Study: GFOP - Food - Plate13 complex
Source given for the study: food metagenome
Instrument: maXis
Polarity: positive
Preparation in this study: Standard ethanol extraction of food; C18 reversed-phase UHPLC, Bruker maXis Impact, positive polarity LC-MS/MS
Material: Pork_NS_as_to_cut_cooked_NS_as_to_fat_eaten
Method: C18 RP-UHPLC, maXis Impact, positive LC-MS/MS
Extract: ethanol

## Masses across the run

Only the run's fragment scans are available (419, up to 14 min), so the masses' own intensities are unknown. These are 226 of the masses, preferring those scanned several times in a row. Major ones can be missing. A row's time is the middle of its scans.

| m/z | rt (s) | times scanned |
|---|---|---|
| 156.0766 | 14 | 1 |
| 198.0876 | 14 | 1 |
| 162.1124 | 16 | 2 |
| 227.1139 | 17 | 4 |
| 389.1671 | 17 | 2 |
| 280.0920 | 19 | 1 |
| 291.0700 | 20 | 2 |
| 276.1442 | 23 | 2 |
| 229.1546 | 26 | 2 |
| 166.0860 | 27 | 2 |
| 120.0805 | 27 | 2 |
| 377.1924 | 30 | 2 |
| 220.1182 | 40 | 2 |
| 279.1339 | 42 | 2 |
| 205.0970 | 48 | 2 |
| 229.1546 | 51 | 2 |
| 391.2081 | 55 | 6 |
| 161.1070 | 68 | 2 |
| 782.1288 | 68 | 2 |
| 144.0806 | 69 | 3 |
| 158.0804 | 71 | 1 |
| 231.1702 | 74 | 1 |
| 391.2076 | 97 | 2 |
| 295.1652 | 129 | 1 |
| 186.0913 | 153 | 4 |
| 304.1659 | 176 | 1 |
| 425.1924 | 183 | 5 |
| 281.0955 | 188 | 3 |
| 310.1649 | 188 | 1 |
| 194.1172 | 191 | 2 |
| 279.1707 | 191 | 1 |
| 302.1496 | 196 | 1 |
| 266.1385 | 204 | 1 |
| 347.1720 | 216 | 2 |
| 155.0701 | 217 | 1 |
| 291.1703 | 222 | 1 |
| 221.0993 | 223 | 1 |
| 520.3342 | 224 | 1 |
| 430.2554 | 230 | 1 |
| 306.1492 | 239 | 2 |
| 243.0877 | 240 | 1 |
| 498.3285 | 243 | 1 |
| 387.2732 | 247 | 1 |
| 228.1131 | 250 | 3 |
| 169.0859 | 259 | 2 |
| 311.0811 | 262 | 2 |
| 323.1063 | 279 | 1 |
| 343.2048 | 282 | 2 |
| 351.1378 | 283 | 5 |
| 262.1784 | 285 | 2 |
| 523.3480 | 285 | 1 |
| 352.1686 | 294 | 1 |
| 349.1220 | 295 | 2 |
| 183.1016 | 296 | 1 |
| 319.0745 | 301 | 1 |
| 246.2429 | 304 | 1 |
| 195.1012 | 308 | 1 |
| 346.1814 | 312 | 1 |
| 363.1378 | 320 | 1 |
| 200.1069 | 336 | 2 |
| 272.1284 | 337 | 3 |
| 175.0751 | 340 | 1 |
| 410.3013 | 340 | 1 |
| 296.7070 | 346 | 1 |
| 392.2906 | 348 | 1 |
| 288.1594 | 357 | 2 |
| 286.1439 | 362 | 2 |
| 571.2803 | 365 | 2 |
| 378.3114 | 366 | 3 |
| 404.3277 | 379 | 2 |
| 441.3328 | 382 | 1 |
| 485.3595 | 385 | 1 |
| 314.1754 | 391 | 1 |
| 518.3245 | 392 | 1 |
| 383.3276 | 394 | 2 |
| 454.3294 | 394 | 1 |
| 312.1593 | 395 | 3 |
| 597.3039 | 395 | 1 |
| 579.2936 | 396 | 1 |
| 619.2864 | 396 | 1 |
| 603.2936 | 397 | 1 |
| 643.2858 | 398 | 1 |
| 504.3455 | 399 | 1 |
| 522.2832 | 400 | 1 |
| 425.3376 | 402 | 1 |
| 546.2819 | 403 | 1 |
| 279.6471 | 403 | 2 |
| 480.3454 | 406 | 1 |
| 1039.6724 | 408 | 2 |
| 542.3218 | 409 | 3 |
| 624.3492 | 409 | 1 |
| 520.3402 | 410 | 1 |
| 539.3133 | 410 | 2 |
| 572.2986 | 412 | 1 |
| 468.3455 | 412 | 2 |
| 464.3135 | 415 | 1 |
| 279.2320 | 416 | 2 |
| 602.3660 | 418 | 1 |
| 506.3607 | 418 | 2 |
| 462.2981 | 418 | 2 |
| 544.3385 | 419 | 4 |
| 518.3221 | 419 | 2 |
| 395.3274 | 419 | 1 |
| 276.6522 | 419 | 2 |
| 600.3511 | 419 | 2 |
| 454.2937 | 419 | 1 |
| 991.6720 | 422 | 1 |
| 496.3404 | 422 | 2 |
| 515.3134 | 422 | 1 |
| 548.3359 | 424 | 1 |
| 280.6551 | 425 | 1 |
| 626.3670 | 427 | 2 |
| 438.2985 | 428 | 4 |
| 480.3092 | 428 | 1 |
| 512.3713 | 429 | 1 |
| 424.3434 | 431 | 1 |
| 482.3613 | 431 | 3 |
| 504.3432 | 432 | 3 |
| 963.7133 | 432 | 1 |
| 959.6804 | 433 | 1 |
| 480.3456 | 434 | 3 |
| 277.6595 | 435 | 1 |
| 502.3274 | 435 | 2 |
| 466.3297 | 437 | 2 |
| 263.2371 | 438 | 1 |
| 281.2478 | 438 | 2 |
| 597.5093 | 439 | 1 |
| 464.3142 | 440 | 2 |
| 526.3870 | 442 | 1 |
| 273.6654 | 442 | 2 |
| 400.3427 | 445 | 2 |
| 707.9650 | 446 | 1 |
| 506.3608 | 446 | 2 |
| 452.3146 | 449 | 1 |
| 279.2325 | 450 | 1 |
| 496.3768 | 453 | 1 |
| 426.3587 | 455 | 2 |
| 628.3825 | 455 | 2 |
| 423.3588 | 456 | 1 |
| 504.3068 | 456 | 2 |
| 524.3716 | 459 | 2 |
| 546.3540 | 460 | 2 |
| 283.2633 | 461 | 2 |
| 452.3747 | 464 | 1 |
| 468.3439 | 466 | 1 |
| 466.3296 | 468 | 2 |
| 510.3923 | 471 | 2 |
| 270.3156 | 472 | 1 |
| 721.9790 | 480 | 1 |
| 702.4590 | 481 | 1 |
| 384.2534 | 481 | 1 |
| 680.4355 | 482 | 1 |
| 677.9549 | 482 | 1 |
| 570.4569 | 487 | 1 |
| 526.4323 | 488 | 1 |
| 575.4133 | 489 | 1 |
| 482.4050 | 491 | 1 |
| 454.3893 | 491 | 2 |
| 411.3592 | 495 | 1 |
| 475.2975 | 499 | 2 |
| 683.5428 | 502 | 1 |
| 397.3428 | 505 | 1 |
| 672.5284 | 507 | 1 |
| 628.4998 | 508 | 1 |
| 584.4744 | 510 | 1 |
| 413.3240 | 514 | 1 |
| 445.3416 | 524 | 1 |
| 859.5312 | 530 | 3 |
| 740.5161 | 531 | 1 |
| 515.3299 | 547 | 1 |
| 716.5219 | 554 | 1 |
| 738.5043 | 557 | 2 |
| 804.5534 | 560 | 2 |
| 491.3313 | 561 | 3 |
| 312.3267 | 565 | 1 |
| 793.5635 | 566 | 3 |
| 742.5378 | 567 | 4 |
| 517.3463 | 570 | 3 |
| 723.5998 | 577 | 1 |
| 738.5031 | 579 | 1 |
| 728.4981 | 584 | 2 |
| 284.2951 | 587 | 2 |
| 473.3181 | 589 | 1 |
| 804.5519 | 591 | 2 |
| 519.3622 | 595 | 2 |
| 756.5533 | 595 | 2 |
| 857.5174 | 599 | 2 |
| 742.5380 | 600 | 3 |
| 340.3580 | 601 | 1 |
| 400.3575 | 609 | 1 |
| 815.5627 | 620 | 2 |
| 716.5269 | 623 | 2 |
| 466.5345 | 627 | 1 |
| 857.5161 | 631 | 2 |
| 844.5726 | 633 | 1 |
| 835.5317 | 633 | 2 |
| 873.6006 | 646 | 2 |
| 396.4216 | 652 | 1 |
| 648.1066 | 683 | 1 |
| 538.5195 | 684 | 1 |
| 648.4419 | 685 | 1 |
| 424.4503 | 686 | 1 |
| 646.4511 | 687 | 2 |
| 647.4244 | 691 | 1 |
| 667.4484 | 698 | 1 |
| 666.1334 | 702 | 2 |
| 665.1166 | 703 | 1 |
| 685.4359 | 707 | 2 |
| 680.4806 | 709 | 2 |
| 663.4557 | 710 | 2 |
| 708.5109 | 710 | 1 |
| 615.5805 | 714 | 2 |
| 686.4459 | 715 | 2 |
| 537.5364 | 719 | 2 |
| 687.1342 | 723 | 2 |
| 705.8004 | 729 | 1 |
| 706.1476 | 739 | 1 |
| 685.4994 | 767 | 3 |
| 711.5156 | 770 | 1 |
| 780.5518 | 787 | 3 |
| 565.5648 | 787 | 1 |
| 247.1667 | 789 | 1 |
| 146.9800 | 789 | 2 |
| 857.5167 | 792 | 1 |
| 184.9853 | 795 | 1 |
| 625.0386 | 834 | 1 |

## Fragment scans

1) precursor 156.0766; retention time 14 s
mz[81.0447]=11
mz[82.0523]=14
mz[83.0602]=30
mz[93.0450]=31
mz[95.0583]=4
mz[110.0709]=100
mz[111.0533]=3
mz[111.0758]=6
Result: histidine, C6H9N3O2, [M+H]+, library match (level 2). SMILES NC(Cc1cnc[nH]1)C(=O)O A positional isomer or stereoisomer could give the same spectrum. Belongs to Carboxylic acids and derivatives.
Fragment ions:
81.0447 C4H5N2+ (C2H5NO2 lost)
83.0602 C4H7N2+ (C2H3NO2 lost)
93.0450 C5H5N2+ (CH5NO2 lost)
110.0709 C5H8N3+ histidine immonium

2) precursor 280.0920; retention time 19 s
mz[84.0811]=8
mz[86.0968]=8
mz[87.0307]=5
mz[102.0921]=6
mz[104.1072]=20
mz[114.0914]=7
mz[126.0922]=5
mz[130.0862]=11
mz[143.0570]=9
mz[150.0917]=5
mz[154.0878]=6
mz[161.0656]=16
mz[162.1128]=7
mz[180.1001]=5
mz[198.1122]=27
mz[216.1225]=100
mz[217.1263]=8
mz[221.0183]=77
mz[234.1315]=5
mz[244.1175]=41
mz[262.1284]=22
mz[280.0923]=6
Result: [M+Na]+ of C8H20NO6P, probably Glycero-3-phosphocholine, C[N+](C)(C)CCOP(=O)([O-])OCC(O)CO.

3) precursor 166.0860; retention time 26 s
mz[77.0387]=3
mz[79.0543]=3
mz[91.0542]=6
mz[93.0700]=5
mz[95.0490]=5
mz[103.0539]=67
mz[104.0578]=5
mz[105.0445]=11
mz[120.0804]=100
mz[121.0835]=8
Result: Putatively Phenylalanine (C9H11NO2, [M+H]+): NC(Cc1ccccc1)C(=O)O Isomers are not excluded. Belongs to Carboxylic acids and derivatives.
Fragment ions:
79.0543 C6H7+ (C3H5NO2 lost)
91.0542 C7H7+ benzyl/tropylium
93.0700 C7H9+ (C2H3NO2 lost)
95.0490 C6H7O+ (C3H5NO lost)
103.0539 C8H7+ (CH5NO2 lost)
120.0804 C8H10N+ phenylalanine immonium

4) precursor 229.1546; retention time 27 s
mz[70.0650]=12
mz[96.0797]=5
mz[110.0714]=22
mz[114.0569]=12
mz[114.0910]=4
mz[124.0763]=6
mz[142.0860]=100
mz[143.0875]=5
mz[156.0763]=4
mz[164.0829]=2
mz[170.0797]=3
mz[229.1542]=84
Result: [M]+ of C11H21N2O3, probably Tmap, CC(C(=O)N1CCCC1C(=O)[O-])[N+](C)(C)C. Estimated probability 0.77.
Candidates for C11H20N2O3 [M]+, with the chance of each:
Tmap, CC(C(=O)N1CCCC1C(=O)[O-])[N+](C)(C)C (77%)
not listed (23%)
Fragment ions:
70.0650 C4H8N+ pyrrolinium (proline/pyrrolidine immonium)
96.0797 C6H10N+
124.0763 C7H10NO+
142.0860 C7H12NO2+ (C4H9NO lost)
229.1542 C11H21N2O3+ (precursor)

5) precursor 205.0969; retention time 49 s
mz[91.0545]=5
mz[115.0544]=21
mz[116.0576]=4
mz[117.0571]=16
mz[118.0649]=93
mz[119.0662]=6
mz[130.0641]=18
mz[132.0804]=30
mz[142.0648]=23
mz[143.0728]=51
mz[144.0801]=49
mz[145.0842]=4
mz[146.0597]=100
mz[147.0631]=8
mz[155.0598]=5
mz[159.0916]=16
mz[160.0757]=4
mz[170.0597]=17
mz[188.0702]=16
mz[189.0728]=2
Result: Level 2: Tryptophan | C11H12N2O2 | [M+H]+ | NC(Cc1c[nH]c2ccccc12)C(=O)O. Belongs to Indoles and derivatives.
Fragment ions:
91.0545 C7H7+
115.0544 C9H7+ (C2H6N2O2 lost)
117.0571 C8H7N+•
118.0649 C8H8N+ (C3H5NO2 lost)
130.0641 C9H8N+ indolylmethyl (quinolinium)
132.0804 C9H10N+ (C2H3NO2 lost)
142.0648 C10H8N+ (CH5NO2 lost)
143.0728 C10H9N+•
144.0801 C10H10N+ (CH3NO2 lost)
146.0597 C9H8NO+ (C2H5NO lost)
159.0916 C10H11N2+ tryptophan immonium
170.0597 C11H8NO+ (H2O + NH3 lost)
188.0702 C11H10NO2+ (NH3 lost)

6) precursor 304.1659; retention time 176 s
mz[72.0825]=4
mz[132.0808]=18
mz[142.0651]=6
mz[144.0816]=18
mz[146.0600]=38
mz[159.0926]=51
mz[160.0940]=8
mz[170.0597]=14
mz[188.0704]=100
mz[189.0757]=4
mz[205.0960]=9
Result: [M+H]+ of C16H21N3O3; a weak lead is Val-trp, CC(C)C(N)C(=O)NC(Cc1c[nH]c2ccccc12)C(=O)O or something close to it. Estimated probability 0.62. Likely class: Carboxylic acids and derivatives.
Fragment ions:
132.0808 C9H10N+
142.0651 C10H8N+
144.0816 C10H10N+
146.0600 C9H8NO+
170.0597 C11H8NO+
188.0704 C11H10NO2+
205.0960 C11H13N2O2+ (C5H9NO lost)

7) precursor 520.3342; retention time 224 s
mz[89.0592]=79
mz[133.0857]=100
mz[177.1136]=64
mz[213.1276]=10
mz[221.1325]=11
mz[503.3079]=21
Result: [M+NH4]+ of C22H46O12: undecaethylene glycol, OCCOCCOCCOCCOCCOCCOCCOCCOCCOCCOCCO. Estimated probability 0.94. Likely class: Organooxygen compounds.
Candidates for C22H46O12 [M+NH4]+, with the chance of each:
undecaethylene glycol, OCCOCCOCCOCCOCCOCCOCCOCCOCCOCCOCCO (94%)
not listed (6%)
Fragment ions:
89.0592 C4H9O2+
133.0857 C6H13O3+
213.1276 C15H17O+
221.1325 C17H17+

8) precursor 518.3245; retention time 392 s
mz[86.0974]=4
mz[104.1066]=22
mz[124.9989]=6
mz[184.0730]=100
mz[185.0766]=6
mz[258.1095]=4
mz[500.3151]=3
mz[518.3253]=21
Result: LPC 18:3, C26H48NO7P, [M+H]+; lysophosphatidylcholine by its class-specific fragments. Double-bond position and branching are not determined.
Fragment ions:
104.1066 C5H14NO+
124.9989 C2H6O4P+
184.0730 C5H15NO4P+
518.3253 C26H49NO7P+ (precursor)

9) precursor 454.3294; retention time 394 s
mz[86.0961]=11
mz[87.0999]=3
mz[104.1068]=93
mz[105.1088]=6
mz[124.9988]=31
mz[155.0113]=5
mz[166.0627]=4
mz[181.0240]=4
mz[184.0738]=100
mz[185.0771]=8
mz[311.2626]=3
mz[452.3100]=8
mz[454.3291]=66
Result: Probably LPC O-14:0, C22H48NO6P, as [M+H]+. Estimated probability 0.80.
Fragment ions:
86.0961 C5H12N+
104.1068 C5H14NO+
124.9988 C2H6O4P+
166.0627 C5H13NO3P+
184.0738 C5H15NO4P+
454.3291 C22H49NO6P+ (precursor)

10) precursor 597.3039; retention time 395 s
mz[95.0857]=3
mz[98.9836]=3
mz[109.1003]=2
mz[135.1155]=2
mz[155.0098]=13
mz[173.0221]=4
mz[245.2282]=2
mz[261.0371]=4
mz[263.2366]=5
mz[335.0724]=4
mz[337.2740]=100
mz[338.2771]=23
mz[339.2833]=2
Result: Tentatively the lipid LPI 18:2 (C27H49O12P, [M+H]+). Estimated probability 0.67.
Fragment ions:
155.0098 C3H8O5P+
261.0371 C6H14O9P+
263.2366 C18H31O+
337.2740 C21H37O3+

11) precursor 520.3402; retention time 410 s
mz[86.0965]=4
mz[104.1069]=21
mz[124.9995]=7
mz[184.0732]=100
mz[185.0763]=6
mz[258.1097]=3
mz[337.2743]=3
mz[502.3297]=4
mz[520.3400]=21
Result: Level 3: LPC 18:2 | C26H50NO7P | [M+H]+.
Fragment ions:
104.1069 C5H14NO+
124.9995 C2H6O4P+
184.0732 C5H15NO4P+
502.3297 C26H49NO6P+ (H2O lost)
520.3400 C26H51NO7P+ (precursor)

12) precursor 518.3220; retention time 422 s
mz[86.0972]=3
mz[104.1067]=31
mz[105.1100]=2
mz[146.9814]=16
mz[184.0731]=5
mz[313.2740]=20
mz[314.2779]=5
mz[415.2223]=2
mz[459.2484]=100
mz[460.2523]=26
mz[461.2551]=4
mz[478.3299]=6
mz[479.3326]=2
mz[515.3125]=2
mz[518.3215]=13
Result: [M+Na]+ of C24H50NO7P. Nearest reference: LPC 16:0; the fit is partial. Branching and the place of the chain on the backbone are not determined. (lysophosphatidylcholine).
Fragment ions:
86.0972 C5H12N+
104.1067 C5H14NO+
146.9814 C2H5NaO4P+
313.2740 C19H37O3+
415.2223 C19H37NaO6P+
459.2484 C21H41NaO7P+ (C3H9N lost)
518.3215 C24H50NNaO7P+ (precursor)

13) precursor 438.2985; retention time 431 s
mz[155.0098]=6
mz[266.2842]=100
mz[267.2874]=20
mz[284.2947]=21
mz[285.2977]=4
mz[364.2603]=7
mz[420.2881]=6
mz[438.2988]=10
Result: LPE O-16:1, C21H44NO6P, [M+H]+ (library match). Double-bond position and branching are not determined. Compound class: ether lysophosphatidylethanolamine.
Fragment ions:
155.0098 C3H8O5P+
266.2842 C18H36N+
284.2947 C18H38NO+
364.2603 C18H39NO4P+ (C3H6O2 lost)
420.2881 C21H43NO5P+ (H2O lost)
438.2988 C21H45NO6P+ (precursor)

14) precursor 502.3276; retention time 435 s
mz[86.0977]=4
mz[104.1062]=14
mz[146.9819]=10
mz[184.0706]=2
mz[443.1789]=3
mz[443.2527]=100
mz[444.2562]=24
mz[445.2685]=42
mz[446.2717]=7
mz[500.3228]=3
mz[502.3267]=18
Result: Level 3: C24H50NO6P | [M+Na]+ | LPC O-16:1 or isomer. Compound class: ether lysophosphatidylcholine.
Fragment ions:
104.1062 C5H14NO+
146.9819 C2H5NaO4P+
443.2527 C21H41NaO6P+ (C3H9N lost)
445.2685 C21H43NaO6P+ (C3H7N lost)

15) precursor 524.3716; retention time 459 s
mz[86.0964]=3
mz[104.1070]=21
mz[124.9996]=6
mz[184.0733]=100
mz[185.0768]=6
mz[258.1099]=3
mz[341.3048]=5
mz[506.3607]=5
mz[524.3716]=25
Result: lysophosphatidylcholine; LPC 18:0; C26H54NO7P; [M+H]+. The spectrum gives chain length, not branching or attachment site.
Fragment ions:
104.1070 C5H14NO+
124.9996 C2H6O4P+
184.0733 C5H15NO4P+
341.3048 C21H41O3+
506.3607 C26H53NO6P+ (H2O lost)
524.3716 C26H55NO7P+ (precursor)

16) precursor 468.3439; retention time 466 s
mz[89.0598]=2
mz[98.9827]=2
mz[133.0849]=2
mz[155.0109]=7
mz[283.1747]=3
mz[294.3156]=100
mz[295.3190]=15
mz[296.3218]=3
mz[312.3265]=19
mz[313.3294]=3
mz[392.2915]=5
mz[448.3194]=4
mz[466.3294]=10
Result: Probably LPE O-18:0, C23H50NO6P, as [M+H]+. Estimated probability 0.89.
Fragment ions:
155.0109 C3H8O5P+
294.3156 C20H40N+
312.3265 C20H42NO+
392.2915 C20H43NO4P+ (C3H8O2 lost)

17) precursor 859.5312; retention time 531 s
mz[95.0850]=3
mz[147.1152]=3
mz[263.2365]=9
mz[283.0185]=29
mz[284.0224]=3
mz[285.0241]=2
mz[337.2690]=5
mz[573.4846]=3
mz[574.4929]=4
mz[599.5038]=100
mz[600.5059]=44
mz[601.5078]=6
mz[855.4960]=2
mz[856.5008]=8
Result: Tentatively the lipid PI 36:4 (C45H79O13P, [M+H]+). Estimated probability 0.60.
Fragment ions:
263.2365 C18H31O+
599.5038 C39H67O4+

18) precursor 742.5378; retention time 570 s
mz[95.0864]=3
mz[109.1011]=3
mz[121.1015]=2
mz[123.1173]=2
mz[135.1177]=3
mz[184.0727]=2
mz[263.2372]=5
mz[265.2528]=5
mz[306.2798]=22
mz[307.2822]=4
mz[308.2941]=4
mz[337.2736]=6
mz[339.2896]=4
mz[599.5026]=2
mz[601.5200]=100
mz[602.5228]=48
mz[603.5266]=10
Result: [M+H]+ of PE 36:3, C41H76NO8P (rule-based lipid annotation). Only the total of carbons and double bonds is known.
Fragment ions:
263.2372 C18H31O+
265.2528 C18H33O+
306.2798 C20H36NO+
337.2736 C21H37O3+
601.5200 C39H69O4+

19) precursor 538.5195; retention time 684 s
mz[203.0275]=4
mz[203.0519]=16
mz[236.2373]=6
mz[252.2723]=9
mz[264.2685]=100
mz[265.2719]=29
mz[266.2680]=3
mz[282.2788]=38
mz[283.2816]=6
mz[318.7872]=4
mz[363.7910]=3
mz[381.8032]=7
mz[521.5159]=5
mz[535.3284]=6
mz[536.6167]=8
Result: Fragments are those of a ceramide. Mass fits Cer 18:1;O2/16:0, C34H67NO3, as [M+H]+.
Fragment ions:
236.2373 C16H30N+
264.2685 C18H34N+
282.2788 C18H36NO+

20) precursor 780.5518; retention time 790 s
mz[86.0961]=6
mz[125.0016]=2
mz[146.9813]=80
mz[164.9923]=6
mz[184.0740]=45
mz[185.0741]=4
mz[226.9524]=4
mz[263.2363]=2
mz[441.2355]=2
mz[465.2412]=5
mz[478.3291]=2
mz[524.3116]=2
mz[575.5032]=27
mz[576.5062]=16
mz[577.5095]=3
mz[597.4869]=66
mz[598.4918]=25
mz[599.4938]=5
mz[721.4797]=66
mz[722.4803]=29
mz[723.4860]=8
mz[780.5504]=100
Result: Tentatively the lipid PC 34:2 (C42H80NO8P, [M+Na]+). Estimated probability 0.61.
Fragment ions:
86.0961 C5H12N+
146.9813 C2H5NaO4P+
164.9923 C2H7NaO5P+
575.5032 C37H67O4+
721.4797 C39H71NaO8P+ (C3H9N lost)
780.5504 C42H80NNaO8P+ (precursor)

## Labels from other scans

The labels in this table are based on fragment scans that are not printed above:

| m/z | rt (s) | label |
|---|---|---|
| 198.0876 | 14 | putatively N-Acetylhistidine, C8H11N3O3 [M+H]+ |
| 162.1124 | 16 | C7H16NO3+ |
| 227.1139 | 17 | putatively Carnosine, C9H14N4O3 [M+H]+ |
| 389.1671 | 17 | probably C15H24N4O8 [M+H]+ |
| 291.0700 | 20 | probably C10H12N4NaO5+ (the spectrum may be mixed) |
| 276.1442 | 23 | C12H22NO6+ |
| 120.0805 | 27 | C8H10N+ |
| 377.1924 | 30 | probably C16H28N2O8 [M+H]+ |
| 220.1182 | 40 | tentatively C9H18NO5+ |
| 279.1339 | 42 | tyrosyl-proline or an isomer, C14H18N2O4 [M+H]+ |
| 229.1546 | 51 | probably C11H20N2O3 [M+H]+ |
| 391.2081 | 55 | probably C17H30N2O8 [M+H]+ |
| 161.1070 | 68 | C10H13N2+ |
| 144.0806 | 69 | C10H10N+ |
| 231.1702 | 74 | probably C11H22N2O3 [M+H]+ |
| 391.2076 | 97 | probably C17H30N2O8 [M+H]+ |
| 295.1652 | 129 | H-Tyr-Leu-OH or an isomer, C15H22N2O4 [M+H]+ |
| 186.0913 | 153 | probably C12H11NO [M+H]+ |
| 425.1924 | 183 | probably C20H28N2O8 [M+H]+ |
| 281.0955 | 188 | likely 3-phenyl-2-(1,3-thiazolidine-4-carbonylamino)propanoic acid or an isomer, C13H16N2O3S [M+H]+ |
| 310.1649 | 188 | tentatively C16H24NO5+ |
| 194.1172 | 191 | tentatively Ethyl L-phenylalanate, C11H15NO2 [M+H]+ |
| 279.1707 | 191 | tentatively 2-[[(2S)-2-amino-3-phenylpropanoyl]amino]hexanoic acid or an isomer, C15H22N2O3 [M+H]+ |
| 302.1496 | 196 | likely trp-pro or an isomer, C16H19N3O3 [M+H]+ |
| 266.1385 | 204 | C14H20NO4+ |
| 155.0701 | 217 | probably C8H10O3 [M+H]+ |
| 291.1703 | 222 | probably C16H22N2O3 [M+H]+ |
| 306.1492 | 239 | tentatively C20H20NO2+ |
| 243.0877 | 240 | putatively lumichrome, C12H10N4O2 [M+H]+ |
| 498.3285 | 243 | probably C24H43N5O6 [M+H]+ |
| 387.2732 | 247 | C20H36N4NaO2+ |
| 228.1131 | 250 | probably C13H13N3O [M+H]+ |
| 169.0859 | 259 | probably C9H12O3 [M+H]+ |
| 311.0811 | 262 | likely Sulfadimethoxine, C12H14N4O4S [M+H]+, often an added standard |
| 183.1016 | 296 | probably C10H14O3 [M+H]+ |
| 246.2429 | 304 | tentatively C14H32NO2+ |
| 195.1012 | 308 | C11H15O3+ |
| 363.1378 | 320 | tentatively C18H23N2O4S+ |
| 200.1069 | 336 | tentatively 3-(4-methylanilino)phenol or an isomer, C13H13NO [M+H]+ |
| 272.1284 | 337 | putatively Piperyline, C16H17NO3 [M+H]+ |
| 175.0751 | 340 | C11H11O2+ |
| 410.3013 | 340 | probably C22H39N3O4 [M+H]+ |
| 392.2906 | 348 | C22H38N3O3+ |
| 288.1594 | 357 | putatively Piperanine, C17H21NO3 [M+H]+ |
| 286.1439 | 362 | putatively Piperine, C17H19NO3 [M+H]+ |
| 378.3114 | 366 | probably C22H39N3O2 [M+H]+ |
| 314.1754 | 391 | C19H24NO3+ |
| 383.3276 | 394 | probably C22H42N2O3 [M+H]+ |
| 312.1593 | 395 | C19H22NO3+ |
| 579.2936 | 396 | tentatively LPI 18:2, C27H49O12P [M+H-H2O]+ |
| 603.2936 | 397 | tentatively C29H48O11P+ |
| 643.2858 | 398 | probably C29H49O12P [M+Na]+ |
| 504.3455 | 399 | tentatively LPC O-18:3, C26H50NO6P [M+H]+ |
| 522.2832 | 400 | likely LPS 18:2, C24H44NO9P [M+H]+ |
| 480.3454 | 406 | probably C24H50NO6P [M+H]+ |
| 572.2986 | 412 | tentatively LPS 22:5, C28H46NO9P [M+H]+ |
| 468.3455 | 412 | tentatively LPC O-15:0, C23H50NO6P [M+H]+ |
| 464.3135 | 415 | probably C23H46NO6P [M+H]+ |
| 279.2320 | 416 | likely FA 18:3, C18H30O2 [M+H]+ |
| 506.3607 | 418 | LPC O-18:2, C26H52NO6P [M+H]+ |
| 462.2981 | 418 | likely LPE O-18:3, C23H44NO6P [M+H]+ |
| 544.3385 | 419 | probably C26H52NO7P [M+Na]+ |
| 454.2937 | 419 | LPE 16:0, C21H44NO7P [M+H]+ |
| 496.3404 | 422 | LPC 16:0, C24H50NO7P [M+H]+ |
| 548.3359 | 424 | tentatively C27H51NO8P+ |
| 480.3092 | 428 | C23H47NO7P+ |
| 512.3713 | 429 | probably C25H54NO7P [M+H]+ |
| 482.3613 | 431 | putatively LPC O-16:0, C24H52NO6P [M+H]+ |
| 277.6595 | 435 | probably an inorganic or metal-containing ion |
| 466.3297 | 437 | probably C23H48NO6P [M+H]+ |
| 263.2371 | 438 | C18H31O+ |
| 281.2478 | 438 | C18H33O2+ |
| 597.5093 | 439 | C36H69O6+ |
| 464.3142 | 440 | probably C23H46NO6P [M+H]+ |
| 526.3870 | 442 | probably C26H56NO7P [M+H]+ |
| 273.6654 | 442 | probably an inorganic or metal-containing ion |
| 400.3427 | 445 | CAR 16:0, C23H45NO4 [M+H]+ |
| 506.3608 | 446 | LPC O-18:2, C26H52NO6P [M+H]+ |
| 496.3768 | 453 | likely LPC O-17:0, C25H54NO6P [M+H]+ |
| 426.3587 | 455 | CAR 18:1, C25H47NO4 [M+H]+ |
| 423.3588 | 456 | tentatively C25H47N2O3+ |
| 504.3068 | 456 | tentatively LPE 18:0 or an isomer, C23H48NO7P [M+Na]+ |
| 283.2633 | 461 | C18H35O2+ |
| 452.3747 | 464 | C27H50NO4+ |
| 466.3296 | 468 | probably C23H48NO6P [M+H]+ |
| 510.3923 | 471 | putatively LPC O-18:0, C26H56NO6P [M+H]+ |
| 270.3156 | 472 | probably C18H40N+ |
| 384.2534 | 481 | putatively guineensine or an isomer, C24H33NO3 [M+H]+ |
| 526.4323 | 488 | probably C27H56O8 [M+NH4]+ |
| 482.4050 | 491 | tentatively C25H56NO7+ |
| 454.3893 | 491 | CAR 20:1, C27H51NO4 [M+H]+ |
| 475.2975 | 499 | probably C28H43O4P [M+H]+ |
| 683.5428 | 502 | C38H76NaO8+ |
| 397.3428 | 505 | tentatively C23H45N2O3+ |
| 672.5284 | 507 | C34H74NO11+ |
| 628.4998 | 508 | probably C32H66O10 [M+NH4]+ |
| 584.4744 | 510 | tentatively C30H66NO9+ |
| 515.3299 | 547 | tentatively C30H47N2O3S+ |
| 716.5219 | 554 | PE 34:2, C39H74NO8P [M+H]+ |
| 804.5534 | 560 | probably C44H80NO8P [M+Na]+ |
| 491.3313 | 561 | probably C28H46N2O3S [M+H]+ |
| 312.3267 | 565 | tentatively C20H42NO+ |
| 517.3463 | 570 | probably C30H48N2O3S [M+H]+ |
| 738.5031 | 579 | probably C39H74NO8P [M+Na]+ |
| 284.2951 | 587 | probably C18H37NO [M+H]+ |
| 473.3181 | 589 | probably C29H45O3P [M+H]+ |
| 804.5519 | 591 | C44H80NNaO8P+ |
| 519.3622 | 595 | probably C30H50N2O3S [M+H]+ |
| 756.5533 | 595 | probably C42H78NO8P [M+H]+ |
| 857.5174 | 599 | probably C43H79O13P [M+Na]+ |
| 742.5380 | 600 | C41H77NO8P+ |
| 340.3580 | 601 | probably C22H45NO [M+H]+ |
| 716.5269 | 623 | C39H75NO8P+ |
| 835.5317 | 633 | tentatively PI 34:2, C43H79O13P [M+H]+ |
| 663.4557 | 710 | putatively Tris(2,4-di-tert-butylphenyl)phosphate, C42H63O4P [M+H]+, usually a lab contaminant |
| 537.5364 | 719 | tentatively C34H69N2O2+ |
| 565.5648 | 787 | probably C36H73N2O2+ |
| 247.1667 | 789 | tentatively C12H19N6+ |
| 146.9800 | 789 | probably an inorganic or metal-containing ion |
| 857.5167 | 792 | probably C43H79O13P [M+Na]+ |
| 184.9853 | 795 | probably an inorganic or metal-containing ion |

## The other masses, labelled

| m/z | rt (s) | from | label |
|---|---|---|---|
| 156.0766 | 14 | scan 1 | putatively histidine, C6H9N3O2 [M+H]+ |
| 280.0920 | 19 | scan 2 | likely Glycero-3-phosphocholine, C8H20NO6P [M+Na]+ |
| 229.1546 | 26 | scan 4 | likely Tmap, C11H21N2O3 [M]+ |
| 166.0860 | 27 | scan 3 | putatively Phenylalanine, C9H11NO2 [M+H]+ |
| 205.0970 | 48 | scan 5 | putatively Tryptophan, C11H12N2O2 [M+H]+ |
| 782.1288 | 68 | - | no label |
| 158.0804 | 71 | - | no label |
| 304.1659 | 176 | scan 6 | tentatively Val-trp or an isomer, C16H21N3O3 [M+H]+ |
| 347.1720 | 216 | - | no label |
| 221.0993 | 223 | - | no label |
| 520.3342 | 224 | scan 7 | undecaethylene glycol, C22H46O12 [M+NH4]+, usually a lab contaminant |
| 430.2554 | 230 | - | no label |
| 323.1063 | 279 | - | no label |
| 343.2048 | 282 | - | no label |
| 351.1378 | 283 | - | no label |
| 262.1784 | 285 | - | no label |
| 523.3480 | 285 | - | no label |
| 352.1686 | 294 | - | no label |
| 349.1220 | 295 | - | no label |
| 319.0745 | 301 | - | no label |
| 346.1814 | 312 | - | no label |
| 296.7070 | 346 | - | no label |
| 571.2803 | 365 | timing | probably [2M+H]+ of the molecule that gives 286.1439 (putatively Piperine) |
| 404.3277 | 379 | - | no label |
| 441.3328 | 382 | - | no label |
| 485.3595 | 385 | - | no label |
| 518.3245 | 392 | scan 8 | LPC 18:3, C26H48NO7P [M+H]+ |
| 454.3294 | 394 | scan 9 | likely LPC O-14:0, C22H48NO6P [M+H]+ |
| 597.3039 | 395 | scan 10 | tentatively LPI 18:2, C27H49O12P [M+H]+ |
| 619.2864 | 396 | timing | probably [M+Na]+ of the molecule that gives 597.3039 (tentatively LPI 18:2) |
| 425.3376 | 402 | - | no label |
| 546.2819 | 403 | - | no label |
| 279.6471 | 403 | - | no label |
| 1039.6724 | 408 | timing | probably [2M+H]+ of the molecule that gives 520.3402 (LPC 18:2) |
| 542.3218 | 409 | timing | probably [M+Na]+ of the molecule that gives 520.3402 (LPC 18:2) |
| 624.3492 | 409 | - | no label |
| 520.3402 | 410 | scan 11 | LPC 18:2, C26H50NO7P [M+H]+ |
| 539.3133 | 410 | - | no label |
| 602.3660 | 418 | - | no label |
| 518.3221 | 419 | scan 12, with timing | probably [M+Na]+ of the molecule that gives 496.3404 (LPC 16:0) |
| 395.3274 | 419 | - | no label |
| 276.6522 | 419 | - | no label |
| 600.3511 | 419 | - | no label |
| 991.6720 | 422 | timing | probably [2M+H]+ of the molecule that gives 496.3404 (LPC 16:0) |
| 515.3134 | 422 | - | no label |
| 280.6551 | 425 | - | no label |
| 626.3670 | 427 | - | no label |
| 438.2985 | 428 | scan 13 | putatively LPE O-16:1, C21H44NO6P [M+H]+ |
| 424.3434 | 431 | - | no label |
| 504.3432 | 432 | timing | probably [M+Na]+ of the molecule that gives 482.3613 (putatively LPC O-16:0) |
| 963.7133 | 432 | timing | probably [2M+H]+ of the molecule that gives 482.3613 (putatively LPC O-16:0) |
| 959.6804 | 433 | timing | probably [2M+H]+ of the molecule that gives 502.3274 (tentatively LPC O-16:1 or an isomer) |
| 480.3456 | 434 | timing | probably [M+H]+ of the molecule that gives 502.3274 (tentatively LPC O-16:1 or an isomer) |
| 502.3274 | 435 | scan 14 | tentatively LPC O-16:1 or an isomer, C24H50NO6P [M+Na]+ |
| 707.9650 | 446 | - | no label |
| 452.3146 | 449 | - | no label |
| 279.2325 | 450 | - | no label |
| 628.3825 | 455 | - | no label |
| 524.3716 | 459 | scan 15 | LPC 18:0, C26H54NO7P [M+H]+ |
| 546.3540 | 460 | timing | probably [M+Na]+ of the molecule that gives 524.3716 (LPC 18:0) |
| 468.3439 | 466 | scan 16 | likely LPE O-18:0, C23H50NO6P [M+H]+ |
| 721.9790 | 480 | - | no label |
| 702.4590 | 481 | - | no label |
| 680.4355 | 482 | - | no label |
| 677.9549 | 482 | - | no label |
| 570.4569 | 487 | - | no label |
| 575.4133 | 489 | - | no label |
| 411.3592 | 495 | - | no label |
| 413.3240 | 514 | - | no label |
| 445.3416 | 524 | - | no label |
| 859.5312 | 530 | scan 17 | tentatively PI 36:4, C45H79O13P [M+H]+ |
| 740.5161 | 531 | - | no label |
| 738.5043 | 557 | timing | probably [M+Na]+ of the molecule that gives 716.5219 (PE 34:2) |
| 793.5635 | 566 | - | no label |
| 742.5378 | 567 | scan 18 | PE 36:3, C41H76NO8P [M+H]+ |
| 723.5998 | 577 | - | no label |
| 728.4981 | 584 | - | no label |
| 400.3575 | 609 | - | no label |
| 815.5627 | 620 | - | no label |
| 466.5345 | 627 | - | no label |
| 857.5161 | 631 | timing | probably [M+Na]+ of the molecule that gives 835.5317 (tentatively PI 34:2) |
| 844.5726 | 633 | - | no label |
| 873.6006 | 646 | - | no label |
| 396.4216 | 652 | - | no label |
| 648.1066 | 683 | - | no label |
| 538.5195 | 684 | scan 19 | Cer 18:1;O2/16:0, C34H67NO3 [M+H]+ |
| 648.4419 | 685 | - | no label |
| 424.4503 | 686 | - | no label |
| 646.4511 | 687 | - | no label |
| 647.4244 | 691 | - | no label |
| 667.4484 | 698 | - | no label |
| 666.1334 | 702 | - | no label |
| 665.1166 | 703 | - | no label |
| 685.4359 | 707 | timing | probably [M+Na]+ of the molecule that gives 663.4557 (putatively Tris(2,4-di-tert-butylphenyl)phosphate), usually a lab contaminant |
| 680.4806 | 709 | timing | probably [M+NH4]+ of the molecule that gives 663.4557 (putatively Tris(2,4-di-tert-butylphenyl)phosphate), usually a lab contaminant |
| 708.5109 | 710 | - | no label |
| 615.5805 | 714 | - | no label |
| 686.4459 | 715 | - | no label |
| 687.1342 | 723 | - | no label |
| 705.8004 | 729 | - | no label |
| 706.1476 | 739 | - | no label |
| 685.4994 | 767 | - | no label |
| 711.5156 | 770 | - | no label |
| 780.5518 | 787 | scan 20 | tentatively PC 34:2, C42H80NO8P [M+Na]+ |
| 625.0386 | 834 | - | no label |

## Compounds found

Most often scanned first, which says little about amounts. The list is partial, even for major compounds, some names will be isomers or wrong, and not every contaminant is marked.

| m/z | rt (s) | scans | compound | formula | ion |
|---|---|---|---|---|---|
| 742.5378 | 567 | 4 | PE 36:3 | C41H76NO8P | [M+H]+ |
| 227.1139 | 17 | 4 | putatively Carnosine | C9H14N4O3 | [M+H]+ |
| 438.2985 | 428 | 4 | putatively LPE O-16:1 | C21H44NO6P | [M+H]+ |
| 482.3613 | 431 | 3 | putatively LPC O-16:0 | C24H52NO6P | [M+H]+ |
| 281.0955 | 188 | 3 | likely 3-phenyl-2-(1,3-thiazolidine-4-carbonylamino)propanoic acid or an isomer | C13H16N2O3S | [M+H]+ |
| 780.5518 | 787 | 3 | tentatively PC 34:2 | C42H80NO8P | [M+Na]+ |
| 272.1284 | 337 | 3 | putatively Piperyline | C16H17NO3 | [M+H]+ |
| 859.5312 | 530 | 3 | tentatively PI 36:4 | C45H79O13P | [M+H]+ |
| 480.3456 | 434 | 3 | tentatively LPC O-16:1 or an isomer | C24H50NO6P | probably [M+H]+ |
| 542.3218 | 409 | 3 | LPC 18:2 | C26H50NO7P | probably [M+Na]+ |
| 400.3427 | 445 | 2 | CAR 16:0 | C23H45NO4 | [M+H]+ |
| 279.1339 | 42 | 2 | tyrosyl-proline or an isomer | C14H18N2O4 | [M+H]+ |
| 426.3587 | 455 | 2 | CAR 18:1 | C25H47NO4 | [M+H]+ |
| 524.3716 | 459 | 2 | LPC 18:0 | C26H54NO7P | [M+H]+ |
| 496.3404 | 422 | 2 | LPC 16:0 | C24H50NO7P | [M+H]+ |
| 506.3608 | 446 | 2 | LPC O-18:2 | C26H52NO6P | [M+H]+ |
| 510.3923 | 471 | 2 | putatively LPC O-18:0 | C26H56NO6P | [M+H]+ |
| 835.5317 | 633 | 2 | tentatively PI 34:2 | C43H79O13P | [M+H]+ |
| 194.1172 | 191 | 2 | tentatively Ethyl L-phenylalanate | C11H15NO2 | [M+H]+ |
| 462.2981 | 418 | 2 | likely LPE O-18:3 | C23H44NO6P | [M+H]+ |
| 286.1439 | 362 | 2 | putatively Piperine | C17H19NO3 | [M+H]+ |
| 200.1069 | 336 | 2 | tentatively 3-(4-methylanilino)phenol or an isomer | C13H13NO | [M+H]+ |
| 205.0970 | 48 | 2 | putatively Tryptophan | C11H12N2O2 | [M+H]+ |
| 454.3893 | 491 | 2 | CAR 20:1 | C27H51NO4 | [M+H]+ |
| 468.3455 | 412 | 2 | tentatively LPC O-15:0 | C23H50NO6P | [M+H]+ |
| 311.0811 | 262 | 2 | likely Sulfadimethoxine, often an added standard | C12H14N4O4S | [M+H]+ |
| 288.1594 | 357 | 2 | putatively Piperanine | C17H21NO3 | [M+H]+ |
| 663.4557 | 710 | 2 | putatively Tris(2,4-di-tert-butylphenyl)phosphate, usually a lab contaminant | C42H63O4P | [M+H]+ |
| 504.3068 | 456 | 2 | tentatively LPE 18:0 or an isomer | C23H48NO7P | [M+Na]+ |
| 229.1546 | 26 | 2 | likely Tmap | C11H21N2O3 | [M]+ |
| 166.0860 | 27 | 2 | putatively Phenylalanine | C9H11NO2 | [M+H]+ |
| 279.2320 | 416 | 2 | likely FA 18:3 | C18H30O2 | [M+H]+ |
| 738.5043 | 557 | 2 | PE 34:2 | C39H74NO8P | probably [M+Na]+ |
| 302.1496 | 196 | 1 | likely trp-pro or an isomer | C16H19N3O3 | [M+H]+ |
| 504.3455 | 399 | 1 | tentatively LPC O-18:3 | C26H50NO6P | [M+H]+ |
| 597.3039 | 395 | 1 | tentatively LPI 18:2 | C27H49O12P | [M+H]+ |
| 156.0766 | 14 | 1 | putatively histidine | C6H9N3O2 | [M+H]+ |
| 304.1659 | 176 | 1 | tentatively Val-trp or an isomer | C16H21N3O3 | [M+H]+ |
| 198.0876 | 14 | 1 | putatively N-Acetylhistidine | C8H11N3O3 | [M+H]+ |
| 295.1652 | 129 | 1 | H-Tyr-Leu-OH or an isomer | C15H22N2O4 | [M+H]+ |
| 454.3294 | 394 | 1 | likely LPC O-14:0 | C22H48NO6P | [M+H]+ |
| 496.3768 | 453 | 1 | likely LPC O-17:0 | C25H54NO6P | [M+H]+ |
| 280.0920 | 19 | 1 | likely Glycero-3-phosphocholine | C8H20NO6P | [M+Na]+ |
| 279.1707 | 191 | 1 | tentatively 2-[[(2S)-2-amino-3-phenylpropanoyl]amino]hexanoic acid or an isomer | C15H22N2O3 | [M+H]+ |
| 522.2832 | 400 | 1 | likely LPS 18:2 | C24H44NO9P | [M+H]+ |
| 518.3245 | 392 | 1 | LPC 18:3 | C26H48NO7P | [M+H]+ |
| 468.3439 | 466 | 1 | likely LPE O-18:0 | C23H50NO6P | [M+H]+ |
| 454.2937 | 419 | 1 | LPE 16:0 | C21H44NO7P | [M+H]+ |
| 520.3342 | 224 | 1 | undecaethylene glycol, usually a lab contaminant | C22H46O12 | [M+NH4]+ |
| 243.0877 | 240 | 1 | putatively lumichrome | C12H10N4O2 | [M+H]+ |
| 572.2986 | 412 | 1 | tentatively LPS 22:5 | C28H46NO9P | [M+H]+ |
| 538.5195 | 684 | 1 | Cer 18:1;O2/16:0 | C34H67NO3 | [M+H]+ |
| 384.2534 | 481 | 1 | putatively guineensine or an isomer | C24H33NO3 | [M+H]+ |